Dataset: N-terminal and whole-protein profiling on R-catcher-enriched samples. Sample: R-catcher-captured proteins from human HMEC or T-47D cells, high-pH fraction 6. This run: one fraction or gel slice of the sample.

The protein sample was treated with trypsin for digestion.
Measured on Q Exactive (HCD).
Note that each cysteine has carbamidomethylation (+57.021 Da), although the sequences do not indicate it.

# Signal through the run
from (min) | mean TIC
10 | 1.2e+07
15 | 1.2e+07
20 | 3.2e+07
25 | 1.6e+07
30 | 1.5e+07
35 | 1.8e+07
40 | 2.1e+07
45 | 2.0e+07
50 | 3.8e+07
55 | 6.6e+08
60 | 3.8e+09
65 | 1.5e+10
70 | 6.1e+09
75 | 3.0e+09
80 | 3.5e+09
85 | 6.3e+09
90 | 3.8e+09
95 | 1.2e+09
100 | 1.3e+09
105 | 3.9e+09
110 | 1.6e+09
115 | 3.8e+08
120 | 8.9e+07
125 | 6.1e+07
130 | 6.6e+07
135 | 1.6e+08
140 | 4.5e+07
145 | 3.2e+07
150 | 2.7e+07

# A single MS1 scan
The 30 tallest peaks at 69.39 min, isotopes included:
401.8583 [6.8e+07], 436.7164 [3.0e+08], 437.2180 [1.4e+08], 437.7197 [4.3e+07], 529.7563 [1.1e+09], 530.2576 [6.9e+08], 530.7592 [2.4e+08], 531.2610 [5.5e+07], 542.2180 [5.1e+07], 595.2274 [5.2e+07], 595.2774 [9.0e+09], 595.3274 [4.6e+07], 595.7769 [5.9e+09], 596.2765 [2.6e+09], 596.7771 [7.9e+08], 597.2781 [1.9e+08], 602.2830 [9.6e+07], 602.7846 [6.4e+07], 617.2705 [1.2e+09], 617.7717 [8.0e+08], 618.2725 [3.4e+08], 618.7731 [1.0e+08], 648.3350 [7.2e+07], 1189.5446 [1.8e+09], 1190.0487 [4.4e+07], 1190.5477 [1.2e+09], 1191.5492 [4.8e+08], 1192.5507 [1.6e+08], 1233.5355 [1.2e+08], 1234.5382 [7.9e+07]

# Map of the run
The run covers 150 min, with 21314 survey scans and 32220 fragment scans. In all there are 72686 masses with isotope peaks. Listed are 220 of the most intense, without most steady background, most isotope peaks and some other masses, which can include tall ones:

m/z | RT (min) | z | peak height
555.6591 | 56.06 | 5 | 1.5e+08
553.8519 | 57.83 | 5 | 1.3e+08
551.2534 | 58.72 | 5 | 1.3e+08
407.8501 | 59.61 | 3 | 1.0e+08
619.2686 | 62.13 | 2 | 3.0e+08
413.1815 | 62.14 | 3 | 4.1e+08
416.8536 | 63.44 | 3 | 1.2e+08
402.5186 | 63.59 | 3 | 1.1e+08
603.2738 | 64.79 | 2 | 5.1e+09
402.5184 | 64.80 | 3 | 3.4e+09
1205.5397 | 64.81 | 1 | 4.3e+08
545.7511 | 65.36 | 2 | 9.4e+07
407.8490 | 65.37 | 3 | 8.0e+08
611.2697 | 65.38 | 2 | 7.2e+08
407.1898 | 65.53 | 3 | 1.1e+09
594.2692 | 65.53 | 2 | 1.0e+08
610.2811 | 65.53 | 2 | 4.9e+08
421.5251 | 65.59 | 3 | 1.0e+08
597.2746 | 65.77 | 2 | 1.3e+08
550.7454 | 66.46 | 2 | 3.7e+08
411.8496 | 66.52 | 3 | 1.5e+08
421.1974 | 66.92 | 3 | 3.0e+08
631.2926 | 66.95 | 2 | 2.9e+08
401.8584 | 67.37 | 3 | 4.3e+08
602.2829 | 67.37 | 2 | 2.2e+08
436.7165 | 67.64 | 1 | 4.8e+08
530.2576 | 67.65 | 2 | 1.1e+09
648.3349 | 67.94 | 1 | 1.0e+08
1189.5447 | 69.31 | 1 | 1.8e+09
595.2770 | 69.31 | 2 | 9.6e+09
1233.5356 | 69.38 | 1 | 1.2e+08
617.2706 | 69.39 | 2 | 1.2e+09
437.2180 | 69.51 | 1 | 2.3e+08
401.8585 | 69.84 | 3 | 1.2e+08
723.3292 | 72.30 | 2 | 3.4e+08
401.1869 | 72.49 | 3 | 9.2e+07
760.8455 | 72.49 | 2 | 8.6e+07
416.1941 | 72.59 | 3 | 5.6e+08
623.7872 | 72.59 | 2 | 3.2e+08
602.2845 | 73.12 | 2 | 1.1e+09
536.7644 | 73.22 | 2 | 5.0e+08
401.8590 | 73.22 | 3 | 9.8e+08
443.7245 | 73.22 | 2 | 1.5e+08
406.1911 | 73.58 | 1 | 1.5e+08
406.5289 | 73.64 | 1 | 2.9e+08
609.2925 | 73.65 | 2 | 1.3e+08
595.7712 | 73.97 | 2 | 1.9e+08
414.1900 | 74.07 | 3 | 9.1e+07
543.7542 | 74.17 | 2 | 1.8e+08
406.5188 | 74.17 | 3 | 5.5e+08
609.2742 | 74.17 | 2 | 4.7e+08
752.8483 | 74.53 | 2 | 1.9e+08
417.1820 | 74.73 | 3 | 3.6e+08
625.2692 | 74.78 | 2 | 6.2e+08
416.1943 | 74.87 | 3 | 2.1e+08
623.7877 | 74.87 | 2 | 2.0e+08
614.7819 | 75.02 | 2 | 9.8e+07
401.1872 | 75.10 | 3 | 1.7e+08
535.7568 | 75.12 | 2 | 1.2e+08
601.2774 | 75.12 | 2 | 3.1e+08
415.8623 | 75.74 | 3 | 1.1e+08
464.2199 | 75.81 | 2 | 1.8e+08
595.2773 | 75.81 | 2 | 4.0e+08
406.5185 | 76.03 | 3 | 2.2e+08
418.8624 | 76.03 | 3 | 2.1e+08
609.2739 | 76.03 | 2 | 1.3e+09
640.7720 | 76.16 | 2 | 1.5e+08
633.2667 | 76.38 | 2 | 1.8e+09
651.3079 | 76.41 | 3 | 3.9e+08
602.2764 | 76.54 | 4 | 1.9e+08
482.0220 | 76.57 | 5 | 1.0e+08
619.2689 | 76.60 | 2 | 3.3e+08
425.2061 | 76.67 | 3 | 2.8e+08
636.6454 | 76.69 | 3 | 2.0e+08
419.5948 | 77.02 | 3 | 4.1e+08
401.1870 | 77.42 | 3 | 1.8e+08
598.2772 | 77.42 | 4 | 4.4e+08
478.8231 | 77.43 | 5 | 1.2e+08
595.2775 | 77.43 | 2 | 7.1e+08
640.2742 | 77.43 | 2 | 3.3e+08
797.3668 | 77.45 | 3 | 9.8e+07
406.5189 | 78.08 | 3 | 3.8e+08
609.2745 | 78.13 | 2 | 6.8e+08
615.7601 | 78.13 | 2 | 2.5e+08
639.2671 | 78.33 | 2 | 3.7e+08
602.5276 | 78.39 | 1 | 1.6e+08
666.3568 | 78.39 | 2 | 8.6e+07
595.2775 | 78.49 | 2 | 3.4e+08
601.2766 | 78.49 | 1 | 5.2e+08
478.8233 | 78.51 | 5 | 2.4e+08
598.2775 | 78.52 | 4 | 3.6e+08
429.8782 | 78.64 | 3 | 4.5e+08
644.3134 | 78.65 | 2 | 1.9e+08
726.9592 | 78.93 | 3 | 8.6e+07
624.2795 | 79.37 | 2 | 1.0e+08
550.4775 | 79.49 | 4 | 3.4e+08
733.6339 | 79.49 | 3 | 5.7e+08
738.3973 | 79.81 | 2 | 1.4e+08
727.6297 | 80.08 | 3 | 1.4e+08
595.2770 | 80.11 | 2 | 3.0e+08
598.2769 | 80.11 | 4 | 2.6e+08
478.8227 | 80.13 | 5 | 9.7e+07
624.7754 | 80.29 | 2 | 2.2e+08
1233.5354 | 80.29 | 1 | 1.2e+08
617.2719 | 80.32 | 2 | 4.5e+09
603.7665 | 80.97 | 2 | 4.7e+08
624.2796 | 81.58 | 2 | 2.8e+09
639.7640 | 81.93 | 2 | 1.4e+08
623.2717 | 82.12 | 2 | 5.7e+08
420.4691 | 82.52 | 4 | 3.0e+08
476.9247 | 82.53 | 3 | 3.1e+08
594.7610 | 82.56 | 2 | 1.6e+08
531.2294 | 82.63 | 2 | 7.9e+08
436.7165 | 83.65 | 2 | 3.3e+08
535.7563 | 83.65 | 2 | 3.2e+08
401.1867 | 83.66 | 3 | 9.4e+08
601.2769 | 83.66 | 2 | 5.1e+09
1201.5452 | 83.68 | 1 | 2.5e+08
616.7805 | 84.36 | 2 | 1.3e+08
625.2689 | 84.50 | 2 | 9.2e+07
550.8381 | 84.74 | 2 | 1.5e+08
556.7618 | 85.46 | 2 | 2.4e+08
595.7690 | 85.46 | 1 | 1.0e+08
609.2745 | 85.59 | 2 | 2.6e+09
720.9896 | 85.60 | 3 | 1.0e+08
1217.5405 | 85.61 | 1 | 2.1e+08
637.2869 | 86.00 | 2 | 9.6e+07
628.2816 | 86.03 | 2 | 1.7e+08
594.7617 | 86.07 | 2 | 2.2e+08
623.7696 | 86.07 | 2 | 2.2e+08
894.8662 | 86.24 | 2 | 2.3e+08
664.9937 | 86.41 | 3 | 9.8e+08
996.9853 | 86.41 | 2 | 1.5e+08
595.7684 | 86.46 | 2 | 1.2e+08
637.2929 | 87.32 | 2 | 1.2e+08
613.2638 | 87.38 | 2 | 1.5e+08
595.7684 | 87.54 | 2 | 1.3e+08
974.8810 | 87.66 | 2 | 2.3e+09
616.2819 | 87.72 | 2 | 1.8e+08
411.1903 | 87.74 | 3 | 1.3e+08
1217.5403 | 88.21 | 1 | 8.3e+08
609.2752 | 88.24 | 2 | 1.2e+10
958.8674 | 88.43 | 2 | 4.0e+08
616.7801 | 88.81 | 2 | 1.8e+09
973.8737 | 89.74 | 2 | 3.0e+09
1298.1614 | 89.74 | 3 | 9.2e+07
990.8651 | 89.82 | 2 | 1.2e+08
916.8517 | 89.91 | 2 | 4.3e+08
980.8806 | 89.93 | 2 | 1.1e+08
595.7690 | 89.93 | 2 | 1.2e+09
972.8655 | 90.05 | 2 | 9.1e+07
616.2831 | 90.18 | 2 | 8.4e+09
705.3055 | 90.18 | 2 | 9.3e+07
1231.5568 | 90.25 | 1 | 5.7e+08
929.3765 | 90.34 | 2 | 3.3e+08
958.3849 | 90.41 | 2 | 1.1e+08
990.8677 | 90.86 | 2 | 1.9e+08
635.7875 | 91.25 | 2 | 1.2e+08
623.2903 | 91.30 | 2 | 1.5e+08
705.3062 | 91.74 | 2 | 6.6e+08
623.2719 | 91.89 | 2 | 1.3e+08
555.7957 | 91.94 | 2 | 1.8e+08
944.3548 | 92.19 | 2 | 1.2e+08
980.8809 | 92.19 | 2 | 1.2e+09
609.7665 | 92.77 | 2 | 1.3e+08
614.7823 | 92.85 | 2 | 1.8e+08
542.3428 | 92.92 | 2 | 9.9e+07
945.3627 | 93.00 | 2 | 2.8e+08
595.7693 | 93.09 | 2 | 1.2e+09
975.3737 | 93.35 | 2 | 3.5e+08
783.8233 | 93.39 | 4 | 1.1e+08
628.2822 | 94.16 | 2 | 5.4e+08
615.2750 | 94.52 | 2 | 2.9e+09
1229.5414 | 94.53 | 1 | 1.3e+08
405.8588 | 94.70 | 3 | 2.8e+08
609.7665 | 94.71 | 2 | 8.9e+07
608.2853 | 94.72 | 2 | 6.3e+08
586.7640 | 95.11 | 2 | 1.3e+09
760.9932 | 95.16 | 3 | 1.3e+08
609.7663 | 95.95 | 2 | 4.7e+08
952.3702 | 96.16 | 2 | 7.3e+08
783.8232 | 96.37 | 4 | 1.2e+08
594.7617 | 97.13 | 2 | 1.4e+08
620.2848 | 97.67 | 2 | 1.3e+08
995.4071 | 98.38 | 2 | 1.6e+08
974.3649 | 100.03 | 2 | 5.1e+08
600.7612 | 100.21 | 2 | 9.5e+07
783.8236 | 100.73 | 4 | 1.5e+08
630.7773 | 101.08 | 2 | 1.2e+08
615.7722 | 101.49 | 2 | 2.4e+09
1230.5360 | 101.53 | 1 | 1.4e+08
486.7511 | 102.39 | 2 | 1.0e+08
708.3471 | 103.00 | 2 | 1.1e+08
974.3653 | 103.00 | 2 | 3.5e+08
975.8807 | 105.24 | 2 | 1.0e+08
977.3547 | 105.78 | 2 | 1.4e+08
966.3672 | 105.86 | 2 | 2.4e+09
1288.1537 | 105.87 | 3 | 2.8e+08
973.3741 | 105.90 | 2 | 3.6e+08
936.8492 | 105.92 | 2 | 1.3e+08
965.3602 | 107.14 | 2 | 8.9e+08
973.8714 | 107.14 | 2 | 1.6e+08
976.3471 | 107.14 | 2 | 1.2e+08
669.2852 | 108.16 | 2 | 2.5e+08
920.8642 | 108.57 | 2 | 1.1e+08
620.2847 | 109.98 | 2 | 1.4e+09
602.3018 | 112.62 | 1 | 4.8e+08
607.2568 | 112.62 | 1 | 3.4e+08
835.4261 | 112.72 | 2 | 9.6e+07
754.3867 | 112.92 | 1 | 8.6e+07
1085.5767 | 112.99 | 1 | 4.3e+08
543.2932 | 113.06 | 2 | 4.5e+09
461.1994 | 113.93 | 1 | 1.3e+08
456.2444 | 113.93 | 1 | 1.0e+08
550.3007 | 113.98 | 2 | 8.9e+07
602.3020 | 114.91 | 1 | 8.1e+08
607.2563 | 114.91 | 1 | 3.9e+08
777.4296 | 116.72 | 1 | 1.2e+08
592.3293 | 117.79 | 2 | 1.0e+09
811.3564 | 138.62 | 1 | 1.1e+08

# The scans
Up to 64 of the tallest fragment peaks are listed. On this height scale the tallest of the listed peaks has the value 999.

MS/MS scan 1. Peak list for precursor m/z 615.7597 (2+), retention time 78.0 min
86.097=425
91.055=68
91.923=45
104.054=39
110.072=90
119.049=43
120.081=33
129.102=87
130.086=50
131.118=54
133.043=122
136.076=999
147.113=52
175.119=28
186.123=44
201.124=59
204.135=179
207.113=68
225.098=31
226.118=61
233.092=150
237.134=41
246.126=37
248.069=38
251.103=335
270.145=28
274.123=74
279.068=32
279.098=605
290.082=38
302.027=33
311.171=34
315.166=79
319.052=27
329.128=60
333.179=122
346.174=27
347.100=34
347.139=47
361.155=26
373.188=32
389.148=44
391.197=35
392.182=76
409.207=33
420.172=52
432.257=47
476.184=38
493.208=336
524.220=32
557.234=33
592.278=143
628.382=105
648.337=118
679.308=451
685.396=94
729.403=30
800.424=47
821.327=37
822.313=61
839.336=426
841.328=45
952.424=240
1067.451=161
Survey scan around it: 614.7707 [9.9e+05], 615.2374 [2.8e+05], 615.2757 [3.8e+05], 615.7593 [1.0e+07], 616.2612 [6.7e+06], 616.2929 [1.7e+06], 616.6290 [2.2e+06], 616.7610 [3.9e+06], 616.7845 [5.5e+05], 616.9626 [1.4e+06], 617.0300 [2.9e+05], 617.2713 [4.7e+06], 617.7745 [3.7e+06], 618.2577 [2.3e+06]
Best match: YDLCSVCEGK, very strong
Assignments: 86.097 immonium L/I, 129.102 y1-H2O, 130.086 y1-NH3, 133.043 immonium C(cam), 136.076 immonium Y, 147.113 y1, 186.123 y2-H2O, 204.135 y2, 246.126 LC-CO internal, 248.069 CS internal, 251.103 a2, 274.123 LC internal, 279.098 b2, 290.082 CE internal, 315.166 y3-H2O, 329.128 CSV-H2O internal, 333.179 y3, 347.100 CEG internal, 347.139 CSV internal, 361.155 LCS internal, 389.148 DLC internal, 392.182 b3, 420.172 y7^2, 476.184 y4-NH3, 493.208 y4, 592.278 y5, 679.308 y6, 821.327 y7-H2O, 822.313 y7-NH3, 839.336 y7, 952.424 y8, 1067.451 y9

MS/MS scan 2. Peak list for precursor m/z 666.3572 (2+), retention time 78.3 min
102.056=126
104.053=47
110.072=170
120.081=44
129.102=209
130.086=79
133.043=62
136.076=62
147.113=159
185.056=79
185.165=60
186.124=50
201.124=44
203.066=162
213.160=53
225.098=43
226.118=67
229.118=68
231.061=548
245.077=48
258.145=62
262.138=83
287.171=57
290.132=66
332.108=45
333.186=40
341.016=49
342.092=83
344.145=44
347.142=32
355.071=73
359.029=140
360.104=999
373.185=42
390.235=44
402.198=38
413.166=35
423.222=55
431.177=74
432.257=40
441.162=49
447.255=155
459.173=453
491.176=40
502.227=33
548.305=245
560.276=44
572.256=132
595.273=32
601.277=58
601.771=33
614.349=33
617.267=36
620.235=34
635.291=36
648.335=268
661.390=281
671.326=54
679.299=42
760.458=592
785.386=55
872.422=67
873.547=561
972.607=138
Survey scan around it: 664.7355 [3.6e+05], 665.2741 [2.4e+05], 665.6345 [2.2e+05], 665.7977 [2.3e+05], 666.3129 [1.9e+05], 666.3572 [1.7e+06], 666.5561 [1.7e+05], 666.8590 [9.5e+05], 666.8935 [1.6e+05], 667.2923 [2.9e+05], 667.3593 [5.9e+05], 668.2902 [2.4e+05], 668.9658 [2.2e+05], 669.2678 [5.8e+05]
Best match: DDEVIVLTGKDK, very strong
Assignments: 102.056 immonium E, 129.102 y1-H2O, 130.086 y1-NH3, 147.113 y1, 185.165 VI-CO internal, 186.124 GK internal, 201.124 EV-CO internal, 203.066 a2, 213.160 VI internal, 229.118 EV internal, 231.061 b2, 245.077 DE internal, 262.138 y2, 287.171 TGK internal, 332.108 a3, 342.092 b3-H2O, 344.145 DEV internal, 360.104 b3, 390.235 y3, 402.198 TGKD internal, 431.177 a4, 441.162 b4-H2O, 447.255 y4, 459.173 b4, 548.305 y5, 572.256 b5, 661.390 y6, 671.326 b6, 760.458 y7, 873.547 y8, 972.607 y9

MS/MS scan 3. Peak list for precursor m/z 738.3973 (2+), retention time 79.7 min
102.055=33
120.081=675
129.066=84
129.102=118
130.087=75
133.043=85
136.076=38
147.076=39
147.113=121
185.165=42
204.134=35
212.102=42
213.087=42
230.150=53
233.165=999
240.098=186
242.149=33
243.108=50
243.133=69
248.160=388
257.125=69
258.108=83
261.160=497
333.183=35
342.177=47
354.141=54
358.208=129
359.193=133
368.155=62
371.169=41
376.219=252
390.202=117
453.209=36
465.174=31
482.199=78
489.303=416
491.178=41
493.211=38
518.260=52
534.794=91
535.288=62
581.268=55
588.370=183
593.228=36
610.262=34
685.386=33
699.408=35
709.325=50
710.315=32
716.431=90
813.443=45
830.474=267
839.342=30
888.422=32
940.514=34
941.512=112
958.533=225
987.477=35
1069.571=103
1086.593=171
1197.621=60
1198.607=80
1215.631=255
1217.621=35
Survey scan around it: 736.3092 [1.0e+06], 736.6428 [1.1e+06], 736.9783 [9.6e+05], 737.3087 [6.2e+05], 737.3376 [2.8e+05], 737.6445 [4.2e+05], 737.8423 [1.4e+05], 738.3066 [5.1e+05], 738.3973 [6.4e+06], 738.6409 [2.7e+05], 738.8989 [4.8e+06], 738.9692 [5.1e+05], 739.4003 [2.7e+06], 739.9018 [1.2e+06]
Best match: FLEQQNQVLQTK, very strong
Assignments: 102.055 immonium E, 120.081 immonium F, 129.102 y1-H2O, 130.087 y1-NH3, 147.113 y1, 230.150 y2-H2O, 233.165 a2, 240.098 EQ-H2O internal, 242.149 LQ internal, 243.108 QN internal, 243.133 LE internal, 248.160 y2, 257.125 QQ internal, 258.108 EQ internal, 261.160 b2, 342.177 NQV internal, 358.208 y3-H2O, 359.193 y3-NH3, 371.169 QQN internal, 376.219 y3, 390.202 b3, 489.303 y4, 518.260 b4, 534.794 y9-H2O^2, 535.288 y9-NH3^2, 588.370 y5, 699.408 y6-NH3, 716.431 y6, 813.443 y7-NH3, 830.474 y7, 888.422 b7, 940.514 y8-H2O, 941.512 y8-NH3, 958.533 y8, 1069.571 y9-NH3, 1086.593 y9, 1197.621 y10-H2O, 1198.607 y10-NH3, 1215.631 y10

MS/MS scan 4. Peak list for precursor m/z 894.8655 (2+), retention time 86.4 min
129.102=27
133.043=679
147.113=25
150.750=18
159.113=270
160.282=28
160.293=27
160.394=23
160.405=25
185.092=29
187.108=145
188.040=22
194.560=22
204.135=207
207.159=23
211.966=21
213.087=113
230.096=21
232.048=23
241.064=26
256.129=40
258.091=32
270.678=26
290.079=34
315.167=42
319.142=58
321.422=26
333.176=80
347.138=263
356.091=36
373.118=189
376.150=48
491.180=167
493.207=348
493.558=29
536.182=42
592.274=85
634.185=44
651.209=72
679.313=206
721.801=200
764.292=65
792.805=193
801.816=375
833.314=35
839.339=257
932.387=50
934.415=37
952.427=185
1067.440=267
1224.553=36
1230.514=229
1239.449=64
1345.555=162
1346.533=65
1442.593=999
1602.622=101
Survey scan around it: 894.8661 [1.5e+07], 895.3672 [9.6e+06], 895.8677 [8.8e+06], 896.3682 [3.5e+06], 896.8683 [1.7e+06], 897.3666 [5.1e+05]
Compared with scan 1, this peptide measures about 558.21 Da heavier. Shared peaks include that scan's y2, y3, y4, y5, y6, y7, y8 and y9.
Best match: SVCPDYDLCSVCEGK, very strong
Assignments: 129.102 y1-H2O, 133.043 immonium C(cam), 147.113 y1, 159.113 a2, 185.092 PD-CO internal, 187.108 b2, 204.135 y2, 213.087 PD internal, 230.096 CP-CO internal, 258.091 CP internal, 290.079 CE internal, 315.167 y3-H2O, 319.142 a3, 333.176 y3, 347.138 b3, 373.118 CPD internal, 376.150 PDY internal, 491.180 PDYD internal, 493.207 y4, 536.182 CPDY internal, 592.274 y5, 679.313 y6, 721.801 y12^2, 764.292 PDYDLC internal, 792.805 y13-H2O^2, 801.816 y13^2, 839.339 y7, 932.387 b8-H2O, 934.415 y8-H2O, 952.427 y8, 1067.440 y9, 1230.514 y10, 1345.555 y11, 1442.593 y12, 1602.622 y13

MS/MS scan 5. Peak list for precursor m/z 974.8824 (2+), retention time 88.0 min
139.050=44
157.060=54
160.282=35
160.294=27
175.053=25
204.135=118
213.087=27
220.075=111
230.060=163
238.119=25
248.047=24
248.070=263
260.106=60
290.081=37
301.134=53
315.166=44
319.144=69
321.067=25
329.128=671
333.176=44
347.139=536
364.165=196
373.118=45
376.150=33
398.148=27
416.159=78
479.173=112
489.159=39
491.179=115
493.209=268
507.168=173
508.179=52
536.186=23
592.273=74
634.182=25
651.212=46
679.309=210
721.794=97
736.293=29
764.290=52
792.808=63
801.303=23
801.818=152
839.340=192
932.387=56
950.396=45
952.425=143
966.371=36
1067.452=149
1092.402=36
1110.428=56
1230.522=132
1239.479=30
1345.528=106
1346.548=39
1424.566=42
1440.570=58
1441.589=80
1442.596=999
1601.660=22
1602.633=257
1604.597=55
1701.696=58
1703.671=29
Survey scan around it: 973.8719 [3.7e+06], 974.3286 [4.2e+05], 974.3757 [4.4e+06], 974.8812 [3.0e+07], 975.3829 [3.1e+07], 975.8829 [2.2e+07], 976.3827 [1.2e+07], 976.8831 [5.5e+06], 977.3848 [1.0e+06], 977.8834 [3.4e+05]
Compared with scan 4, the neutral mass is about 160.03 Da heavier. Recurring here: scan 4's y7, y8, y9, y10, y12, y12^2, y13 and y13^2. Moved by the same mass: scan 4's b2 to 347.139 (b3 here), b3 to 507.168 (b4 here).
Best match: CSVCPDYDLCSVCEGK, very strong
Assignments: 204.135 y2, 213.087 PD internal, 220.075 a2, 230.060 b2-H2O, 248.070 b2, 260.106 VC internal, 290.081 CE internal, 315.166 y3-H2O, 319.144 a3, 329.128 b3-H2O, 333.176 y3, 347.139 b3, 373.118 CPD internal, 376.150 PDY internal, 479.173 a4, 489.159 b4-H2O, 491.179 PDYD internal, 493.209 y4, 507.168 b4, 536.186 CPDY internal, 592.273 y5, 679.309 y6, 721.794 y12^2, 764.290 PDYDLC internal, 792.808 y13-H2O^2, 801.818 y13^2, 839.340 y7, 952.425 y8, 966.371 precursor-NH3^2, 1067.452 y9, 1110.428 b9, 1230.522 y10, 1442.596 y12, 1602.633 y13, 1701.696 y14

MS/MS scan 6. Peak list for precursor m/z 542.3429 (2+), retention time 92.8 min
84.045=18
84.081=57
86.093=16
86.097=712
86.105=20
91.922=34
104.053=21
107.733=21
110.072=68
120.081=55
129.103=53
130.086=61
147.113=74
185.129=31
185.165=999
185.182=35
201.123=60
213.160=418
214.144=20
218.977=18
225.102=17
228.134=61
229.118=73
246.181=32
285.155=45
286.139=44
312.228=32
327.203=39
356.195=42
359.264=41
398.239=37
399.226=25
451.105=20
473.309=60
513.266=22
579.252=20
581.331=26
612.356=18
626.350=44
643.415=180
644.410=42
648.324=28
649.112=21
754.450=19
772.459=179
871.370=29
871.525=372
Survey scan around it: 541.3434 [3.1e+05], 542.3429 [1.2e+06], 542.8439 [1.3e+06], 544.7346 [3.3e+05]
Best match: VIVEGINLVK, very strong
Assignments: 84.045 immonium E-H2O, 84.081 immonium K-NH3, 86.097 immonium L/I, 129.103 y1-H2O, 130.086 y1-NH3, 147.113 y1, 185.165 a2, 201.123 VE-CO internal, 213.160 b2, 228.134 IN internal, 229.118 VE internal, 246.181 y2, 285.155 GIN internal, 286.139 VEG internal, 312.228 b3, 327.203 NLV internal, 359.264 y3, 398.239 GINL internal, 399.226 IVEG internal, 473.309 y4, 643.415 y6, 754.450 y7-H2O, 772.459 y7, 871.525 y8

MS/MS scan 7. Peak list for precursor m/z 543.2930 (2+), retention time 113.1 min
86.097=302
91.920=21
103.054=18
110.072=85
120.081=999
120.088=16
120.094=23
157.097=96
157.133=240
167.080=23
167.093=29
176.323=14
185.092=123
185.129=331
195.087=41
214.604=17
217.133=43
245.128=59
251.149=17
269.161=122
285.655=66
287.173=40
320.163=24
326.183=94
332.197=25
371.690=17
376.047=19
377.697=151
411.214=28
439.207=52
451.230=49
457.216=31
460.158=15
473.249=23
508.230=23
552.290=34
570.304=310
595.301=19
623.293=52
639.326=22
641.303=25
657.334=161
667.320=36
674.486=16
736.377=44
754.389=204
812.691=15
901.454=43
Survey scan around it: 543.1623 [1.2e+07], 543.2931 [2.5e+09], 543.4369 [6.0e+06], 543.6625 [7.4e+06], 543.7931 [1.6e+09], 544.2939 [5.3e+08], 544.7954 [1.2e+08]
Best match: LAFPSPFGHL, very strong
Assignments: 86.097 immonium L/I, 110.072 immonium H, 120.081 immonium F, 157.097 PS-CO internal, 157.133 a2, 167.080 PS-H2O internal, 167.093 GH-CO internal, 185.092 PS internal, 185.129 b2, 195.087 GH internal, 217.133 FP-CO internal, 245.128 FP internal, 251.149 y2-H2O, 269.161 y2, 285.655 y5^2, 320.163 y6-H2O^2, 326.183 y3, 332.197 b3, 377.697 y7^2, 439.207 PFGH internal, 451.230 y8^2, 473.249 y4, 570.304 y5, 623.293 PSPFGH internal, 639.326 y6-H2O, 657.334 y6, 736.377 y7-H2O, 754.389 y7, 901.454 y8

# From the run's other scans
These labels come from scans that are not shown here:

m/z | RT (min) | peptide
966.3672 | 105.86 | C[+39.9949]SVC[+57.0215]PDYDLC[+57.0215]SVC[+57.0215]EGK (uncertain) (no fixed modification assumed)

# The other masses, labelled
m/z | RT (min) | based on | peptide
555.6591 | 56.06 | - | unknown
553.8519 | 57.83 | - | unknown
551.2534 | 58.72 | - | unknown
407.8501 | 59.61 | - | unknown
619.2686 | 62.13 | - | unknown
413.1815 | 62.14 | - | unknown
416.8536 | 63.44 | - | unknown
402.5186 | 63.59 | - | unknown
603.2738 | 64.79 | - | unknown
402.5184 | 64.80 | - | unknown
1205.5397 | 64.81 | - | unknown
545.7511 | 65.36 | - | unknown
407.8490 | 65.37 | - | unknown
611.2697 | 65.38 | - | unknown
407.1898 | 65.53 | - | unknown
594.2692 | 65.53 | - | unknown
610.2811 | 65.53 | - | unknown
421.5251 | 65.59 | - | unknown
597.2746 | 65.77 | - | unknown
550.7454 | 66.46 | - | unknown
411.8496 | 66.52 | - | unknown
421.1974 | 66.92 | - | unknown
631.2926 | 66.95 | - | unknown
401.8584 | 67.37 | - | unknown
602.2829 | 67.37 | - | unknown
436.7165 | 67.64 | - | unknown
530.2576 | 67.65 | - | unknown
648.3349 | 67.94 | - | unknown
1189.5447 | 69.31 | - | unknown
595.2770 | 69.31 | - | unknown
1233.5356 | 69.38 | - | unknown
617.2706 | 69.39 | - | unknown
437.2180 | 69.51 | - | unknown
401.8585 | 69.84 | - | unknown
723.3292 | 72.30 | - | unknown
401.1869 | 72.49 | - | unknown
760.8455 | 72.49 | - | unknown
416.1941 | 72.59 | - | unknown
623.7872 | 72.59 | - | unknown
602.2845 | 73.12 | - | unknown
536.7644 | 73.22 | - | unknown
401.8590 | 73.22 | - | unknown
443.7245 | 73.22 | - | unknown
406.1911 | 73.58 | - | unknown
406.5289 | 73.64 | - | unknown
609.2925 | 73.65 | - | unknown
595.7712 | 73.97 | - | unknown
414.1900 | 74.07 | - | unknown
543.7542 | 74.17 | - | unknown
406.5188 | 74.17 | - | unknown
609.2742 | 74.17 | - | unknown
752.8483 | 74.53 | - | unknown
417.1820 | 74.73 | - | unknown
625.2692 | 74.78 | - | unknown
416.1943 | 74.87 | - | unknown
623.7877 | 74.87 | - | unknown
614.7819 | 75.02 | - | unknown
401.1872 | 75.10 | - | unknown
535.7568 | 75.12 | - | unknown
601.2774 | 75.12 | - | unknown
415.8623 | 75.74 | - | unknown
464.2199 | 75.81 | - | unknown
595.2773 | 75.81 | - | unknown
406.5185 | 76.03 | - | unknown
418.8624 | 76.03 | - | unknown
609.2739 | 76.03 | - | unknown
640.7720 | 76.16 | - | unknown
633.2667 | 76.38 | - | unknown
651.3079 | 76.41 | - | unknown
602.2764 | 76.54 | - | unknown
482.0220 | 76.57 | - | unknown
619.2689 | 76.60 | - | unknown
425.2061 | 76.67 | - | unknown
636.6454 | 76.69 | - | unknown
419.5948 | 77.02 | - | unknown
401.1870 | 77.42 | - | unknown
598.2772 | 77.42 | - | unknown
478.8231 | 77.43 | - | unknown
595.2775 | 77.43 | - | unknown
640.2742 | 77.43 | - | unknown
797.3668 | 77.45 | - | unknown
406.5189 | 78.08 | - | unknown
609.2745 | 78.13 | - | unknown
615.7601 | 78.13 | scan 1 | YDLCSVCEGK
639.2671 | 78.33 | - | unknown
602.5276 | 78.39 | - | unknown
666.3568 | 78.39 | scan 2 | DDEVIVLTGKDK
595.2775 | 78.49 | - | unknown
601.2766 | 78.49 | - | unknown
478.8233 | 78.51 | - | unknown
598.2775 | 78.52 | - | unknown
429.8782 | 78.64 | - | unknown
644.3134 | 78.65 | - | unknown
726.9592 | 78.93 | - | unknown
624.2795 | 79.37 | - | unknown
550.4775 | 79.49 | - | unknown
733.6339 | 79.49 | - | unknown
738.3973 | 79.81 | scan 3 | FLEQQNQVLQTK
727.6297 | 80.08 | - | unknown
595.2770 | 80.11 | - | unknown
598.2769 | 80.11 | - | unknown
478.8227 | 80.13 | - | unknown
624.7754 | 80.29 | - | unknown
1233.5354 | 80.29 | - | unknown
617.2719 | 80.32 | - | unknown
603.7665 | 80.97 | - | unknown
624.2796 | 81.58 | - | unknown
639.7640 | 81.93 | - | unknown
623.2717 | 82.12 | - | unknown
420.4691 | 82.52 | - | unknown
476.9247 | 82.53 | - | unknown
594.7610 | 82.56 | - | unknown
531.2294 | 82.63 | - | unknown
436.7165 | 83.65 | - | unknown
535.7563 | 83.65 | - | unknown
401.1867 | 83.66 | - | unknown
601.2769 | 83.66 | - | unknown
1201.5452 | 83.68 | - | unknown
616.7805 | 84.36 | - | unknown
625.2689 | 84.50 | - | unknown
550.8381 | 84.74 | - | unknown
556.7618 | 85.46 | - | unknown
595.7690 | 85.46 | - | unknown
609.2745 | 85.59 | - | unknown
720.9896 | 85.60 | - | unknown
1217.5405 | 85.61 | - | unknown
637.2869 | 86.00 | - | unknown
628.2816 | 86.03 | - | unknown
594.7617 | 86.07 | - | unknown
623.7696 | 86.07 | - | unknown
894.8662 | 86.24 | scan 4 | SVCPDYDLCSVCEGK
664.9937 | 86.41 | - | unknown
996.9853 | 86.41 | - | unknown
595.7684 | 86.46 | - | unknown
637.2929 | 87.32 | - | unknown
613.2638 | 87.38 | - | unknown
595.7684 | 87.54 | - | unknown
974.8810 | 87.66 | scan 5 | CSVCPDYDLCSVCEGK
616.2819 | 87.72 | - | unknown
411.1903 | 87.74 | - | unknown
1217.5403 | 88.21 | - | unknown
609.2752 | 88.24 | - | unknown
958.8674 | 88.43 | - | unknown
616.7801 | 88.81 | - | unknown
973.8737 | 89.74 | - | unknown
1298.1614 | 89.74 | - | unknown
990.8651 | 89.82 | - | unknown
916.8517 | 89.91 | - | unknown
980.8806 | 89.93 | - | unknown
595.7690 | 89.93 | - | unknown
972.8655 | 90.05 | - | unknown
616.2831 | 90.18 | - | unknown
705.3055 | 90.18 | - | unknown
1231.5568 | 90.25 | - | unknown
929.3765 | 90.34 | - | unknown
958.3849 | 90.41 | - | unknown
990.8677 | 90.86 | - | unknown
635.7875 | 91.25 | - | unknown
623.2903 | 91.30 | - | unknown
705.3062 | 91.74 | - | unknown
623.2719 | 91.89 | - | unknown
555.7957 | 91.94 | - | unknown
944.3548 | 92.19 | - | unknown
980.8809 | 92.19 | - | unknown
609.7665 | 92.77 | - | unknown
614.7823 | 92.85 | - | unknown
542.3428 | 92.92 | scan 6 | VIVEGINLVK
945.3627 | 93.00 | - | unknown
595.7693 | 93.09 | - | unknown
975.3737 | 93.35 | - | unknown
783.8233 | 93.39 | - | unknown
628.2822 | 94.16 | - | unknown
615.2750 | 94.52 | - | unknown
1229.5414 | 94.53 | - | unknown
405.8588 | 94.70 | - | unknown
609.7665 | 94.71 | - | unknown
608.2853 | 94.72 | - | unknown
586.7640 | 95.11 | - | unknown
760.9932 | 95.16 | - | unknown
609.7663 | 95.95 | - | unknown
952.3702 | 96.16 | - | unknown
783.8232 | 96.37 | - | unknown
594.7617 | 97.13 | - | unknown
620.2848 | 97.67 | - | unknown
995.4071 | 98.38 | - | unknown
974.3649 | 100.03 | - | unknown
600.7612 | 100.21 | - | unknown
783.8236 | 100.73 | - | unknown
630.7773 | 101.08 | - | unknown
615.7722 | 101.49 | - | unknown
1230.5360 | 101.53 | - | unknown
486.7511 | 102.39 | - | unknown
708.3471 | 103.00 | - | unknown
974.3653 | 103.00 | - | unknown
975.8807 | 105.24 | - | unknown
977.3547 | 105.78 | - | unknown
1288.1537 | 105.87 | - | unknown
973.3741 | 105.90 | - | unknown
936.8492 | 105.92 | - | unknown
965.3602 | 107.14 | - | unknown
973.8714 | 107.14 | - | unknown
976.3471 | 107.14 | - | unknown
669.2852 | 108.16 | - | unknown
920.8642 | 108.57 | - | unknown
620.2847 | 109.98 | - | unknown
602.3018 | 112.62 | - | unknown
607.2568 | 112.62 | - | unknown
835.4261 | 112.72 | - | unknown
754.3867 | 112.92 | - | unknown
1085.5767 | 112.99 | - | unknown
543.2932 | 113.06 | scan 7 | LAFPSPFGHL
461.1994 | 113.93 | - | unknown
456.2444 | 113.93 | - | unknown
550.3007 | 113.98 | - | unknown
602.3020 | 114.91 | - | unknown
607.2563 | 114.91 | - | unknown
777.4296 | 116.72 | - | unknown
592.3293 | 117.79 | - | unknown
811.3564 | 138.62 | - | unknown